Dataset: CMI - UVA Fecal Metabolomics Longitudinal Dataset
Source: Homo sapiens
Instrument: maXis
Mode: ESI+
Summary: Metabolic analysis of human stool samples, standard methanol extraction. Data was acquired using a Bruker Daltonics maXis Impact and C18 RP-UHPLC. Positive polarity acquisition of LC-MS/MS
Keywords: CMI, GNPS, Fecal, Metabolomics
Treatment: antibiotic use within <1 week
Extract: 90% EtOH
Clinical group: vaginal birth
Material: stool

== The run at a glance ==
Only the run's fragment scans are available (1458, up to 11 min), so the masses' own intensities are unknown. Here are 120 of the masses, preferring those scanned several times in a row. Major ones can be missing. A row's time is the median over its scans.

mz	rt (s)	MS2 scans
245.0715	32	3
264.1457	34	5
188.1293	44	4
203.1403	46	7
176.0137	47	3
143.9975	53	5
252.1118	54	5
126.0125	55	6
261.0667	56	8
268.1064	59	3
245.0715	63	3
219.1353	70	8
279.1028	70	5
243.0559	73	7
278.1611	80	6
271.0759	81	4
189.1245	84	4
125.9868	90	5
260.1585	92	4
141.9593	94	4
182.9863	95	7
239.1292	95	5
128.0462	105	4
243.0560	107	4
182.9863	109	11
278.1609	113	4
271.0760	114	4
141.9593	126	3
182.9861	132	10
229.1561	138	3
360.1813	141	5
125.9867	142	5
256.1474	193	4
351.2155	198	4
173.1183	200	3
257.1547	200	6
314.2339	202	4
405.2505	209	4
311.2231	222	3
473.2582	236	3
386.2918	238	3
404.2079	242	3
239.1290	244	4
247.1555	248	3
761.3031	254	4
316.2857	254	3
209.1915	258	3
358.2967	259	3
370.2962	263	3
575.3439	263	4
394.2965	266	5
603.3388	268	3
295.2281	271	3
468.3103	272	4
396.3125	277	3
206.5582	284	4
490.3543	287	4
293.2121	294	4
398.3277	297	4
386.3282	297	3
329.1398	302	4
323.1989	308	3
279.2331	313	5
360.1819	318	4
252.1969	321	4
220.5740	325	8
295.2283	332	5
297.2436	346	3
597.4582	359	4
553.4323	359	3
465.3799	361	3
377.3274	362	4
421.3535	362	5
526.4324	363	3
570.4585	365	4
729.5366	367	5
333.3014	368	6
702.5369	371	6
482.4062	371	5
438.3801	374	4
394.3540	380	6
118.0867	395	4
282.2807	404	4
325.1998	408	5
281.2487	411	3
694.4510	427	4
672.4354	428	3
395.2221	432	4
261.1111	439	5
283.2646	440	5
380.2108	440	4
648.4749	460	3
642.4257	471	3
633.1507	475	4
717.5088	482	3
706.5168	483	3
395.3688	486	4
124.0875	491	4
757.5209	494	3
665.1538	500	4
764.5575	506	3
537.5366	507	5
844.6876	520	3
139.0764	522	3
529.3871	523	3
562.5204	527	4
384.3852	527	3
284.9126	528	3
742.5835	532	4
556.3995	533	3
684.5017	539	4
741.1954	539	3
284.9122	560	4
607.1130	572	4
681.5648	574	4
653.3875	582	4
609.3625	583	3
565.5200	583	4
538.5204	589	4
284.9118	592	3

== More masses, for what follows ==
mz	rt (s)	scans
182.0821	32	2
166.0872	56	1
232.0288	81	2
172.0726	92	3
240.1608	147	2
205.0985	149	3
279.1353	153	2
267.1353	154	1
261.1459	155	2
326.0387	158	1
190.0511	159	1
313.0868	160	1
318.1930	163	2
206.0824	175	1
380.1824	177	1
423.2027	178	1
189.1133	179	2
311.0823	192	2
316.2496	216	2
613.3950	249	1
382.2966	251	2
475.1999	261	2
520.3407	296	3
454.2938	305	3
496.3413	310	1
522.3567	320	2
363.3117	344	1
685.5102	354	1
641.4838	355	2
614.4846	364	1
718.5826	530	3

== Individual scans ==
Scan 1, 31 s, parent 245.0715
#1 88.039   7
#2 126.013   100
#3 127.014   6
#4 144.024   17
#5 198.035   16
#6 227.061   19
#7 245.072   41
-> Mass differences fit H2O to 227.061. Tentatively CON=C(C(=O)NCCO)c1csc(N)n1 or a related isomer (C8H12N4O3S, [M+H]+).
Structure candidates for C8H12N4O3S [M+H]+, most likely first:
CON=C(C(=O)NCCO)c1csc(N)n1: 0.39
other: 0.61

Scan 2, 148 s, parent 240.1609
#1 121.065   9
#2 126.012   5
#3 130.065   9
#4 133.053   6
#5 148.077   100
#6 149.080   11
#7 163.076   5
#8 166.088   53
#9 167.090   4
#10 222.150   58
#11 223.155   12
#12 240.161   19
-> Losses: H2O (water) to 222.150. C13H21NO3, seen as [M+H]+. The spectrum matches Salbutamol, CC(C)(C)NCC(O)c1ccc(O)c(CO)c1 (MSI level 2). Compound class: Benzenoids / Benzene and substituted derivatives.

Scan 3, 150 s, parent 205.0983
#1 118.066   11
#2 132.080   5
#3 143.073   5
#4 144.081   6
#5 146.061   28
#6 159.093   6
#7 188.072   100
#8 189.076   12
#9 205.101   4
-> Losses: H3N (ammonia) to 188.072. [M+H]+ of Tryptophan (C11H12N2O2); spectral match. NC(Cc1c[nH]c2ccccc12)C(=O)O The spectrum does not separate it from O=C(O)CNCc1c[nH]c2ccccc12. Belongs to Organoheterocyclic compounds > Indoles and derivatives.

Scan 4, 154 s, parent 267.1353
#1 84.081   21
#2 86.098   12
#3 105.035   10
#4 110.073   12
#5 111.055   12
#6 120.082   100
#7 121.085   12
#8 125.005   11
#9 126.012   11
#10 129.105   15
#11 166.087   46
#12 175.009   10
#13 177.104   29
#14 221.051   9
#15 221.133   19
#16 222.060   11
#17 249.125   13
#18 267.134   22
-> Mass differences fit H2O to 249.125. Tentatively H-Thr-Phe-OH, CC(O)C(N)C(=O)NC(Cc1ccccc1)C(=O)O or a related isomer (C13H18N2O4, [M+H]+). Class: Carboxylic acids and derivatives.
Structure candidates for C13H18N2O4 [M+H]+, most likely first:
H-Thr-Phe-OH, CC(O)C(N)C(=O)NC(Cc1ccccc1)C(=O)O: 0.22
other: 0.78

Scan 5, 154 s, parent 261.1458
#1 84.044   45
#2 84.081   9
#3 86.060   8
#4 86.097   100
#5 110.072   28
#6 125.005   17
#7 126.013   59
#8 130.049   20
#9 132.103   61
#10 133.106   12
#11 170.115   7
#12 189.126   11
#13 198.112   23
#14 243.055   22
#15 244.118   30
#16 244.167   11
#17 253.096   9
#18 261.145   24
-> Mass differences fit C5H7NO3 to 132.103. Tentatively gamma-Glutamylleucine, CC(C)CC(NC(=O)CCC(N)C(=O)O)C(=O)O or a related isomer (C11H20N2O5, [M+H]+).

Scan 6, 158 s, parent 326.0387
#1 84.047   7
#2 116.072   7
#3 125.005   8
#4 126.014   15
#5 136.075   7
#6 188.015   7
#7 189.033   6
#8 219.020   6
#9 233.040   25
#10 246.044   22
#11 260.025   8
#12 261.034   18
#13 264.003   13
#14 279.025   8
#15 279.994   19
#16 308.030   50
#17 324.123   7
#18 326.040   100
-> Likely Urothion, CSc1c(C(O)CO)sc2nc3nc(N)[nH]c(=O)c3nc12 (C11H11N5O3S2, [M+H]+).
Structure candidates for C11H11N5O3S2 [M+H]+, most likely first:
Urothion, CSc1c(C(O)CO)sc2nc3nc(N)[nH]c(=O)c3nc12: 0.72
other: 0.28

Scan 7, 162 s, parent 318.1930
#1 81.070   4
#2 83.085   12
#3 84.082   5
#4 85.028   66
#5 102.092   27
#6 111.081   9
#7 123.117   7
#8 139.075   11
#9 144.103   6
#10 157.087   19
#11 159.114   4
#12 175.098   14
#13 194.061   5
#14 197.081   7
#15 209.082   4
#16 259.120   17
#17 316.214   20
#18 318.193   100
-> Fragments are those of a acylcarnitine. Mass fits CAR 8:1;O2, C15H27NO6, as [M+H]+. The places of the oxygens and of any double bond are not determined.

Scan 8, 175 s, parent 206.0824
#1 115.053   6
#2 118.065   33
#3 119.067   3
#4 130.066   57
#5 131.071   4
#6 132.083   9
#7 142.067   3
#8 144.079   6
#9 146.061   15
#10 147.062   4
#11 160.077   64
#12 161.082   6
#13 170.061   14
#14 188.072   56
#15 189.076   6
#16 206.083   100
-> Peaks explained: 160.077 C10H10NO+, 130.066 C9H8N+. Level 2: Indolelactic acid | C11H11NO3 | [M+H]+ | O=C(O)C(O)Cc1c[nH]c2ccccc12 Stereochemistry is not determined. Class: Indoles and derivatives.

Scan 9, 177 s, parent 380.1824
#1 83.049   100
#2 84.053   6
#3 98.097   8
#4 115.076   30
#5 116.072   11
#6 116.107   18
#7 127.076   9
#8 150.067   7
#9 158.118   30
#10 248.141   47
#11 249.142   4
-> Mass differences fit C5H8O4 to 248.141. Likely CCCCCC(=O)Cc1cnc2ccn(C3OC(CO)C(O)C3O)c(=O)n12 (C18H25N3O6, [M+H]+). Class: Pyrimidine nucleosides. A better scan would help confirm this.
Structure candidates for C18H25N3O6 [M+H]+, most likely first:
CCCCCC(=O)Cc1cnc2ccn(C3OC(CO)C(O)C3O)c(=O)n12: 0.71
other: 0.29

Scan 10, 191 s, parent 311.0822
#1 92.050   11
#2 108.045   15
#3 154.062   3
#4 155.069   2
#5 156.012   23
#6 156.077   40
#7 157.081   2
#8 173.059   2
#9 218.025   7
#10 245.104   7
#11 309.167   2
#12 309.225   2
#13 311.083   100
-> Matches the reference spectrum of Sulfadimethoxine. Formula C12H14N4O4S, ion [M+H]+, structure COc1cc(NS(=O)(=O)c2ccc(N)cc2)nc(OC)n1. The isomer Sulfadoxine (COc1ncnc(NS(=O)(=O)c2ccc(N)cc2)c1OC) fits about as well. Compound class: Benzenoids > Benzene and substituted derivatives.

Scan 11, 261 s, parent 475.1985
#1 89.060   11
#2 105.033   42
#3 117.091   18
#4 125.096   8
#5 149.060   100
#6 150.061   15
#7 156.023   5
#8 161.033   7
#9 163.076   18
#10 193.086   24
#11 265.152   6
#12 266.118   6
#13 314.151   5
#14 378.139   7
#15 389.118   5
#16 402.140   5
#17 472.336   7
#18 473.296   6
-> [M+H]+ of C25H30O9; best candidate, uncertain: O=C(OCCOCCOCCOCCOCCOC(=O)c1ccccc1)C(=O)c1ccccc1.
Structure candidates for C25H30O9 [M+H]+, most likely first:
O=C(OCCOCCOCCOCCOCCOC(=O)c1ccccc1)C(=O)c1ccccc1: 0.68
other: 0.32

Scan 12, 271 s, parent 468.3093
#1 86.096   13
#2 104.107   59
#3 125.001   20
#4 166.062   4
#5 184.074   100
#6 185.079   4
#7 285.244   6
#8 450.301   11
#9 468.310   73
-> Fragments: 184.074 C5H15NO4P+, 125.001 C2H6O4P+, 104.107 C5H14NO+, 86.096 C5H12N+. lysophosphatidylcholine; LPC 14:0; C22H46NO7P; [M+H]+. Branching and the place of the chain on the backbone are not determined.

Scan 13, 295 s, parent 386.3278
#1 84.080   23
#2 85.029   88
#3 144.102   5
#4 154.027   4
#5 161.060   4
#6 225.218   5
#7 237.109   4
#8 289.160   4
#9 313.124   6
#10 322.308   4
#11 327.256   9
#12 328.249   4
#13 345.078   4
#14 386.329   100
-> [M+H]+ of CAR 15:0, C22H43NO4 (rule-based lipid annotation). The spectrum gives chain length, not branching or attachment site.

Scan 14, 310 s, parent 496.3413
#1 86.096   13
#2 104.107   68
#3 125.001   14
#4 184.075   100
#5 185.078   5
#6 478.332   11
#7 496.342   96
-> lysophosphatidylcholine; LPC 16:0; C24H50NO7P; [M+H]+. The spectrum gives chain length, not branching or attachment site.

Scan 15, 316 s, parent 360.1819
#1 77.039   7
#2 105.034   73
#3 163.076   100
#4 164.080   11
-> Assigned ions: 163.076 C10H11O2+, 105.034 C7H5O+, 77.039 C6H5+. Likely Di(propylene glycol) dibenzoate, CC(COCC(C)OC(=O)c1ccccc1)OC(=O)c1ccccc1 or a close isomer (C20H22O5, [M+NH4]+). Class: Benzene and substituted derivatives.
Structure candidates for C20H22O5 [M+NH4]+, most likely first:
Di(propylene glycol) dibenzoate, CC(COCC(C)OC(=O)c1ccccc1)OC(=O)c1ccccc1: 0.31
2-(2-benzoyloxypropoxy)propyl benzoate, CC(COC(=O)c1ccccc1)OCC(C)OC(=O)c1ccccc1: 0.14
2-(1-benzoyloxypropan-2-yloxy)propyl benzoate, CC(COC(=O)c1ccccc1)OC(C)COC(=O)c1ccccc1: 0.06
3-(3-benzoyloxypropoxy)propyl benzoate, O=C(OCCCOCCCOC(=O)c1ccccc1)c1ccccc1: 0.04
other: 0.45

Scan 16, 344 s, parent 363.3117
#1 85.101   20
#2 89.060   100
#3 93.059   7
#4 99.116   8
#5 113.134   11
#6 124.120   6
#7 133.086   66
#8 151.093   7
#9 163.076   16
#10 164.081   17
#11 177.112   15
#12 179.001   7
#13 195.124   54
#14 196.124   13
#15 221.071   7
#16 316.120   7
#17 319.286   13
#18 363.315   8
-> Peaks explained: 319.286 C18H39O4+, 195.124 C8H19O5+, 85.101 C6H13+. Tentatively 3,6,9,12-Tetraoxatetracosan-1-ol, CCCCCCCCCCCCOCCOCCOCCOCCO or a related isomer (C20H42O5, [M+H]+). Class: Organooxygen compounds.
Structure candidates for C20H42O5 [M+H]+, most likely first:
3,6,9,12-Tetraoxatetracosan-1-ol, CCCCCCCCCCCCOCCOCCOCCOCCO: 0.39
other: 0.61

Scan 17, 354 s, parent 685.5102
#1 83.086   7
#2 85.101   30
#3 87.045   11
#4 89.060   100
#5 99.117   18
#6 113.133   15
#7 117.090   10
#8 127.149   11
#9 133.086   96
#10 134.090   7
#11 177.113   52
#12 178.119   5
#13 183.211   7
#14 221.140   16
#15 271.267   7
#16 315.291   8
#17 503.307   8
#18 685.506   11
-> Peaks explained: 177.113 C8H17O4+, 133.086 C6H13O3+, 89.060 C4H9O2+. Tentatively CCCCCCCCCCCCCOCCOCCOCCOCCOCCOCCOCCOCCOCCOCCOCCO or a related isomer (C35H72O12, [M+H]+). Class: Organooxygen compounds.
Structure candidates for C35H72O12 [M+H]+, most likely first:
CCCCCCCCCCCCCOCCOCCOCCOCCOCCOCCOCCOCCOCCOCCOCCO: 0.37
CC(C)CCCCCCCCCCOCCOCCOCCOCCOCCOCCOCCOCCOCCOCCOCCO: 0.04
other: 0.59

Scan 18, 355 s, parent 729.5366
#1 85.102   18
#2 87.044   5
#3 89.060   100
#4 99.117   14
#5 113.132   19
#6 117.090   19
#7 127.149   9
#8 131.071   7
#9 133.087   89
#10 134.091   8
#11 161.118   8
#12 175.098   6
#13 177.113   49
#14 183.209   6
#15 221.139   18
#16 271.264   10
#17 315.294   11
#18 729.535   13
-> Tentatively CCCCCCCCCCCCCOCCOCCOCCOCCOCCOCCOCCOCCOCCOCCOCCOCCO or a related isomer (C37H76O13, [M+H]+). Class: Organooxygen compounds.
Structure candidates for C37H76O13 [M+H]+, most likely first:
CCCCCCCCCCCCCOCCOCCOCCOCCOCCOCCOCCOCCOCCOCCOCCOCCO: 0.36
CC(C)CCCCCCCCCCOCCOCCOCCOCCOCCOCCOCCOCCOCCOCCOCCOCCO: 0.06
CCCCCCC(CCCCC)COCCOCCOCCOCCOCCOCCOCCOCCOCCOCCOCCOCCO: 0.05
CCCCCCCC(CCCCC)OCCOCCOCCOCCOCCOCCOCCOCCOCCOCCOCCOCCO: 0.04
other: 0.49

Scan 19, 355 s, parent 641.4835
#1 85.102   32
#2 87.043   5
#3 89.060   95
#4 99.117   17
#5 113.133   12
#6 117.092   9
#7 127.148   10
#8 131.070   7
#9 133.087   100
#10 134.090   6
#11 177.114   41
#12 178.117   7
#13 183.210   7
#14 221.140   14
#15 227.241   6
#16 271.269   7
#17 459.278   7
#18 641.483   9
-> Tentatively C13-Alcohol-10-ethoxylate, CCCCCCCCCCCCCOCCOCCOCCOCCOCCOCCOCCOCCOCCOCCO or a related isomer (C33H68O11, [M+H]+). Class: Organooxygen compounds.
Structure candidates for C33H68O11 [M+H]+, most likely first:
C13-Alcohol-10-ethoxylate, CCCCCCCCCCCCCOCCOCCOCCOCCOCCOCCOCCOCCOCCOCCO: 0.34
CC(C)CCCCCCCCCCOCCOCCOCCOCCOCCOCCOCCOCCOCCOCCO: 0.03
other: 0.63

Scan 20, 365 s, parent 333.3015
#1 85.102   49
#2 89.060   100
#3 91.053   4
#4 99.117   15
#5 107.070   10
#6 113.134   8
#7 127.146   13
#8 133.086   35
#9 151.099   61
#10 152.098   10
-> Tentatively 2-[2-(2-tridecoxyethoxy)ethoxy]ethanol, CCCCCCCCCCCCCOCCOCCOCCO or a related isomer (C19H40O4, [M+H]+). Class: Organooxygen compounds.

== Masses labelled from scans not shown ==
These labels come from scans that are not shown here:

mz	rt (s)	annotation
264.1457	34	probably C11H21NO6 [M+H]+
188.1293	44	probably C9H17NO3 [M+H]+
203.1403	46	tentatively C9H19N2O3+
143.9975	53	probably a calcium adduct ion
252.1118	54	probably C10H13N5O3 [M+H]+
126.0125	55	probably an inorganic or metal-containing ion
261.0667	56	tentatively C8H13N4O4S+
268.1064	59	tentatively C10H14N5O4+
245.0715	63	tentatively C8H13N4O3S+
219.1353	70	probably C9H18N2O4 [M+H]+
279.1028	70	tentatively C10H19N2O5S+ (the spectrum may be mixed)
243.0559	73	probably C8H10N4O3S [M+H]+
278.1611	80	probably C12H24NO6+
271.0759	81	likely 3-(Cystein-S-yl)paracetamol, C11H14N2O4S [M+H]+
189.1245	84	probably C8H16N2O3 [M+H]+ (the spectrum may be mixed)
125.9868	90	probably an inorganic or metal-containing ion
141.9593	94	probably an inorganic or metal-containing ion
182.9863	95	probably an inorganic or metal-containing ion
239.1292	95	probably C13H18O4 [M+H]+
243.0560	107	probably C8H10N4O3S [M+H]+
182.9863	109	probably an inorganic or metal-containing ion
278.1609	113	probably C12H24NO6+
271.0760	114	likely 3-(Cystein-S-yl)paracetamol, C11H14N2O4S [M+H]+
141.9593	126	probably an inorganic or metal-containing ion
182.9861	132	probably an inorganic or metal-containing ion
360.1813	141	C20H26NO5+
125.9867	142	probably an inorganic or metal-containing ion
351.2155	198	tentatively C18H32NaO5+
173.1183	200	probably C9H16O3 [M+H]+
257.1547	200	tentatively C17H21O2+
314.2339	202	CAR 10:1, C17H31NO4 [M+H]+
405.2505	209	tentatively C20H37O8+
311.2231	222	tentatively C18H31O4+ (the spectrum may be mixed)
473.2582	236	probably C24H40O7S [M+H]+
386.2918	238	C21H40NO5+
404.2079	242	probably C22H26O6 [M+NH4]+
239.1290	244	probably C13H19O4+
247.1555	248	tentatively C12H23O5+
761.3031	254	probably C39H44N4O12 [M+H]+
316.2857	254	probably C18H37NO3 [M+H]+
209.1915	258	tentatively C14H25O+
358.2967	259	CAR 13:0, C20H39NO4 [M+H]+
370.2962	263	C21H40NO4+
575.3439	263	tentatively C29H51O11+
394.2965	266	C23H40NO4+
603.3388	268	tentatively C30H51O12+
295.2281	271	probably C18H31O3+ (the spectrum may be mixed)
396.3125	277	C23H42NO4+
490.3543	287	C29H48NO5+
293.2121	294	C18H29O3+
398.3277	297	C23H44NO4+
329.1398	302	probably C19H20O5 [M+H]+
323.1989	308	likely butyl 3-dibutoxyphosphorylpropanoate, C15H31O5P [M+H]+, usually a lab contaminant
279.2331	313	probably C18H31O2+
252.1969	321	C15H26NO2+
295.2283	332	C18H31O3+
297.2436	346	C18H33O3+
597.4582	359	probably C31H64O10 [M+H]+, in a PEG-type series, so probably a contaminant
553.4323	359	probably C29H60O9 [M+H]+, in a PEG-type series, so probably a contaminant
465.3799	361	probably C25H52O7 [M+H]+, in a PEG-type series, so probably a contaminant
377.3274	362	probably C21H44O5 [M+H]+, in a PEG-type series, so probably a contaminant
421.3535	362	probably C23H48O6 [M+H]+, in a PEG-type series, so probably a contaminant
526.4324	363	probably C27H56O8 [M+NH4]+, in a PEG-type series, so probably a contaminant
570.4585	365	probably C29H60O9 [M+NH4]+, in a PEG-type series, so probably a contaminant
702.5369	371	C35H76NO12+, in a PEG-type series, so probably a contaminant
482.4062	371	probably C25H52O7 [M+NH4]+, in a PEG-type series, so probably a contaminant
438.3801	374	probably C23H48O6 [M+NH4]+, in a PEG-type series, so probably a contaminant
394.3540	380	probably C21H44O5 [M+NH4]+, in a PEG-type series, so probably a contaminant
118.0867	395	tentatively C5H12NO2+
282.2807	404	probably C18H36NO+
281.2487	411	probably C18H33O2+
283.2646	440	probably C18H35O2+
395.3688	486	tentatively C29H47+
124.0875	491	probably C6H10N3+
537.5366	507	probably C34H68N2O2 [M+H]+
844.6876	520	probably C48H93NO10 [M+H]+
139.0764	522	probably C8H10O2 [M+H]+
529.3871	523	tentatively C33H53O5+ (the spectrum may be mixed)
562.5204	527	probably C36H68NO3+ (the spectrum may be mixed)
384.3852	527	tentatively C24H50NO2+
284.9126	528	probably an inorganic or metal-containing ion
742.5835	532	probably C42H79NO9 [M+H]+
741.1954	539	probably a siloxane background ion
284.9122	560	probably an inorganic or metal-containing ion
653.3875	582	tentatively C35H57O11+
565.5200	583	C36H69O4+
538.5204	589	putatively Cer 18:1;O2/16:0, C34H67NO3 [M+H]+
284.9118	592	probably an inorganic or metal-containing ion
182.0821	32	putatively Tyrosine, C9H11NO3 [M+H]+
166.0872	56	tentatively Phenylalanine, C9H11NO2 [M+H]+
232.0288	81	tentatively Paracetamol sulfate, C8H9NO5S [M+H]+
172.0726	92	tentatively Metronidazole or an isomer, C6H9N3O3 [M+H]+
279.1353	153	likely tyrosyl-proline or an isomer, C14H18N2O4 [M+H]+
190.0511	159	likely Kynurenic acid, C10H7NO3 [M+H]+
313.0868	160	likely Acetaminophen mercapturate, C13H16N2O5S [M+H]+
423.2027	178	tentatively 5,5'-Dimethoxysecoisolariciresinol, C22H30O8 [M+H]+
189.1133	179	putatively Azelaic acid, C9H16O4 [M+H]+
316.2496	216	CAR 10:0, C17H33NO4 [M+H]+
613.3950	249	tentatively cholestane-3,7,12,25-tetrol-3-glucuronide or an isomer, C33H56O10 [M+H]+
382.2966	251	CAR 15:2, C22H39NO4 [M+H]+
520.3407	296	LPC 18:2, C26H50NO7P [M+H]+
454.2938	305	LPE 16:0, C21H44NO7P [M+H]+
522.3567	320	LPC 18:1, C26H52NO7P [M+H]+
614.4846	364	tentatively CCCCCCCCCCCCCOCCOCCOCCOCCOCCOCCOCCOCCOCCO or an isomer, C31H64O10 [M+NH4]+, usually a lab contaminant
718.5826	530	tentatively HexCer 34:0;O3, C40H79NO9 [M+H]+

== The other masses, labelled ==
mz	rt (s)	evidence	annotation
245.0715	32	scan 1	tentatively CON=C(C(=O)NCCO)c1csc(N)n1 or an isomer, C8H12N4O3S [M+H]+
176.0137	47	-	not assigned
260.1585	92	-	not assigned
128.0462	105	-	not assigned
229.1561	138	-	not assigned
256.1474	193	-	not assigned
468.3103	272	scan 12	LPC 14:0, C22H46NO7P [M+H]+
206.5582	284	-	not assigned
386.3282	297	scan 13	CAR 15:0, C22H43NO4 [M+H]+
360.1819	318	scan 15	likely Di(propylene glycol) dibenzoate or an isomer, C20H22O5 [M+NH4]+, usually a lab contaminant
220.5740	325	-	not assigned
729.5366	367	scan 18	tentatively CCCCCCCCCCCCCOCCOCCOCCOCCOCCOCCOCCOCCOCCOCCOCCOCCO or an isomer, C37H76O13 [M+H]+, usually a lab contaminant
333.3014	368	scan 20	tentatively 2-[2-(2-tridecoxyethoxy)ethoxy]ethanol or an isomer, C19H40O4 [M+H]+, usually a lab contaminant
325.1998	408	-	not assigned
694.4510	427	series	likely a PEG-type polymer or detergent, in a series with steps of C2H4O
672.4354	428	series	likely a PEG-type polymer or detergent, in a series with steps of C2H4O
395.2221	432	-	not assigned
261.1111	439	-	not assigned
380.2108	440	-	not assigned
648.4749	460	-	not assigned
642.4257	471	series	likely a PEG-type polymer or detergent, in a series with steps of C2H4O
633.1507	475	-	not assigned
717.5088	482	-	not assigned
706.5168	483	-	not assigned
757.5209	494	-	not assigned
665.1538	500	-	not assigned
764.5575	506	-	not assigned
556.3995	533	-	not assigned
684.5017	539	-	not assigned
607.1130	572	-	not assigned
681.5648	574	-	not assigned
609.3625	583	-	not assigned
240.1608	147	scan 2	putatively Salbutamol, C13H21NO3 [M+H]+
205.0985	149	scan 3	putatively Tryptophan or an isomer, C11H12N2O2 [M+H]+
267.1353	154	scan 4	tentatively H-Thr-Phe-OH or an isomer, C13H18N2O4 [M+H]+
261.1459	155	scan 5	tentatively gamma-Glutamylleucine or an isomer, C11H20N2O5 [M+H]+
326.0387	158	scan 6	likely Urothion, C11H11N5O3S2 [M+H]+
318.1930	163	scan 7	CAR 8:1;O2, C15H27NO6 [M+H]+
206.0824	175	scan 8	putatively Indolelactic acid, C11H11NO3 [M+H]+
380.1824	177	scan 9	likely CCCCCC(=O)Cc1cnc2ccn(C3OC(CO)C(O)C3O)c(=O)n12, C18H25N3O6 [M+H]+
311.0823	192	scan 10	putatively Sulfadimethoxine or an isomer, C12H14N4O4S [M+H]+, often an added standard
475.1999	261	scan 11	tentatively O=C(OCCOCCOCCOCCOCCOC(=O)c1ccccc1)C(=O)c1ccccc1, C25H30O9 [M+H]+, usually a lab contaminant
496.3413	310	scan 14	LPC 16:0, C24H50NO7P [M+H]+
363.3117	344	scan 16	tentatively 3,6,9,12-Tetraoxatetracosan-1-ol or an isomer, C20H42O5 [M+H]+, usually a lab contaminant
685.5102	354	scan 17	tentatively CCCCCCCCCCCCCOCCOCCOCCOCCOCCOCCOCCOCCOCCOCCOCCO or an isomer, C35H72O12 [M+H]+, usually a lab contaminant
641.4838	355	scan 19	tentatively C13-Alcohol-10-ethoxylate or an isomer, C33H68O11 [M+H]+, usually a lab contaminant

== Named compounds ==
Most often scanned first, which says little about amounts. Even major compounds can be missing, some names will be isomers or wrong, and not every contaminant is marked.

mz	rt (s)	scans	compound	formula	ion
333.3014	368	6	tentatively 2-[2-(2-tridecoxyethoxy)ethoxy]ethanol or an isomer, usually a lab contaminant	C19H40O4	[M+H]+
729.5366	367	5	tentatively CCCCCCCCCCCCCOCCOCCOCCOCCOCCOCCOCCOCCOCCOCCOCCOCCO or an isomer, usually a lab contaminant	C37H76O13	[M+H]+
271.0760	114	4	likely 3-(Cystein-S-yl)paracetamol	C11H14N2O4S	[M+H]+
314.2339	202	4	CAR 10:1	C17H31NO4	[M+H]+
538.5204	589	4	putatively Cer 18:1;O2/16:0	C34H67NO3	[M+H]+
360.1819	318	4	likely Di(propylene glycol) dibenzoate or an isomer, usually a lab contaminant	C20H22O5	[M+NH4]+
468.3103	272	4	LPC 14:0	C22H46NO7P	[M+H]+
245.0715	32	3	tentatively CON=C(C(=O)NCCO)c1csc(N)n1 or an isomer	C8H12N4O3S	[M+H]+
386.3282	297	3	CAR 15:0	C22H43NO4	[M+H]+
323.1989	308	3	likely butyl 3-dibutoxyphosphorylpropanoate, usually a lab contaminant	C15H31O5P	[M+H]+
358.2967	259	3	CAR 13:0	C20H39NO4	[M+H]+
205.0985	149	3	putatively Tryptophan or an isomer	C11H12N2O2	[M+H]+
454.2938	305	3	LPE 16:0	C21H44NO7P	[M+H]+
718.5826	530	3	tentatively HexCer 34:0;O3	C40H79NO9	[M+H]+
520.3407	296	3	LPC 18:2	C26H50NO7P	[M+H]+
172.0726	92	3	tentatively Metronidazole or an isomer	C6H9N3O3	[M+H]+
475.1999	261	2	tentatively O=C(OCCOCCOCCOCCOCCOC(=O)c1ccccc1)C(=O)c1ccccc1, usually a lab contaminant	C25H30O9	[M+H]+
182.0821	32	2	putatively Tyrosine	C9H11NO3	[M+H]+
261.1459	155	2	tentatively gamma-Glutamylleucine or an isomer	C11H20N2O5	[M+H]+
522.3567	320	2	LPC 18:1	C26H52NO7P	[M+H]+
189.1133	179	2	putatively Azelaic acid	C9H16O4	[M+H]+
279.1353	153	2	likely tyrosyl-proline or an isomer	C14H18N2O4	[M+H]+
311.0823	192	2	putatively Sulfadimethoxine or an isomer, often an added standard	C12H14N4O4S	[M+H]+
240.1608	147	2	putatively Salbutamol	C13H21NO3	[M+H]+
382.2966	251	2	CAR 15:2	C22H39NO4	[M+H]+
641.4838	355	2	tentatively C13-Alcohol-10-ethoxylate or an isomer, usually a lab contaminant	C33H68O11	[M+H]+
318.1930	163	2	CAR 8:1;O2	C15H27NO6	[M+H]+
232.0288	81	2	tentatively Paracetamol sulfate	C8H9NO5S	[M+H]+
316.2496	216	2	CAR 10:0	C17H33NO4	[M+H]+
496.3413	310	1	LPC 16:0	C24H50NO7P	[M+H]+
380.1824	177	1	likely CCCCCC(=O)Cc1cnc2ccn(C3OC(CO)C(O)C3O)c(=O)n12	C18H25N3O6	[M+H]+
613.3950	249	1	tentatively cholestane-3,7,12,25-tetrol-3-glucuronide or an isomer	C33H56O10	[M+H]+
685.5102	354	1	tentatively CCCCCCCCCCCCCOCCOCCOCCOCCOCCOCCOCCOCCOCCOCCOCCO or an isomer, usually a lab contaminant	C35H72O12	[M+H]+
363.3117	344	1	tentatively 3,6,9,12-Tetraoxatetracosan-1-ol or an isomer, usually a lab contaminant	C20H42O5	[M+H]+
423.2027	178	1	tentatively 5,5'-Dimethoxysecoisolariciresinol	C22H30O8	[M+H]+
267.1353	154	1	tentatively H-Thr-Phe-OH or an isomer	C13H18N2O4	[M+H]+
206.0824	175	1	putatively Indolelactic acid	C11H11NO3	[M+H]+
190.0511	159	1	likely Kynurenic acid	C10H7NO3	[M+H]+
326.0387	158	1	likely Urothion	C11H11N5O3S2	[M+H]+
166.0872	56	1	tentatively Phenylalanine	C9H11NO2	[M+H]+
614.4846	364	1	tentatively CCCCCCCCCCCCCOCCOCCOCCOCCOCCOCCOCCOCCOCCO or an isomer, usually a lab contaminant	C31H64O10	[M+NH4]+
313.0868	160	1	likely Acetaminophen mercapturate	C13H16N2O5S	[M+H]+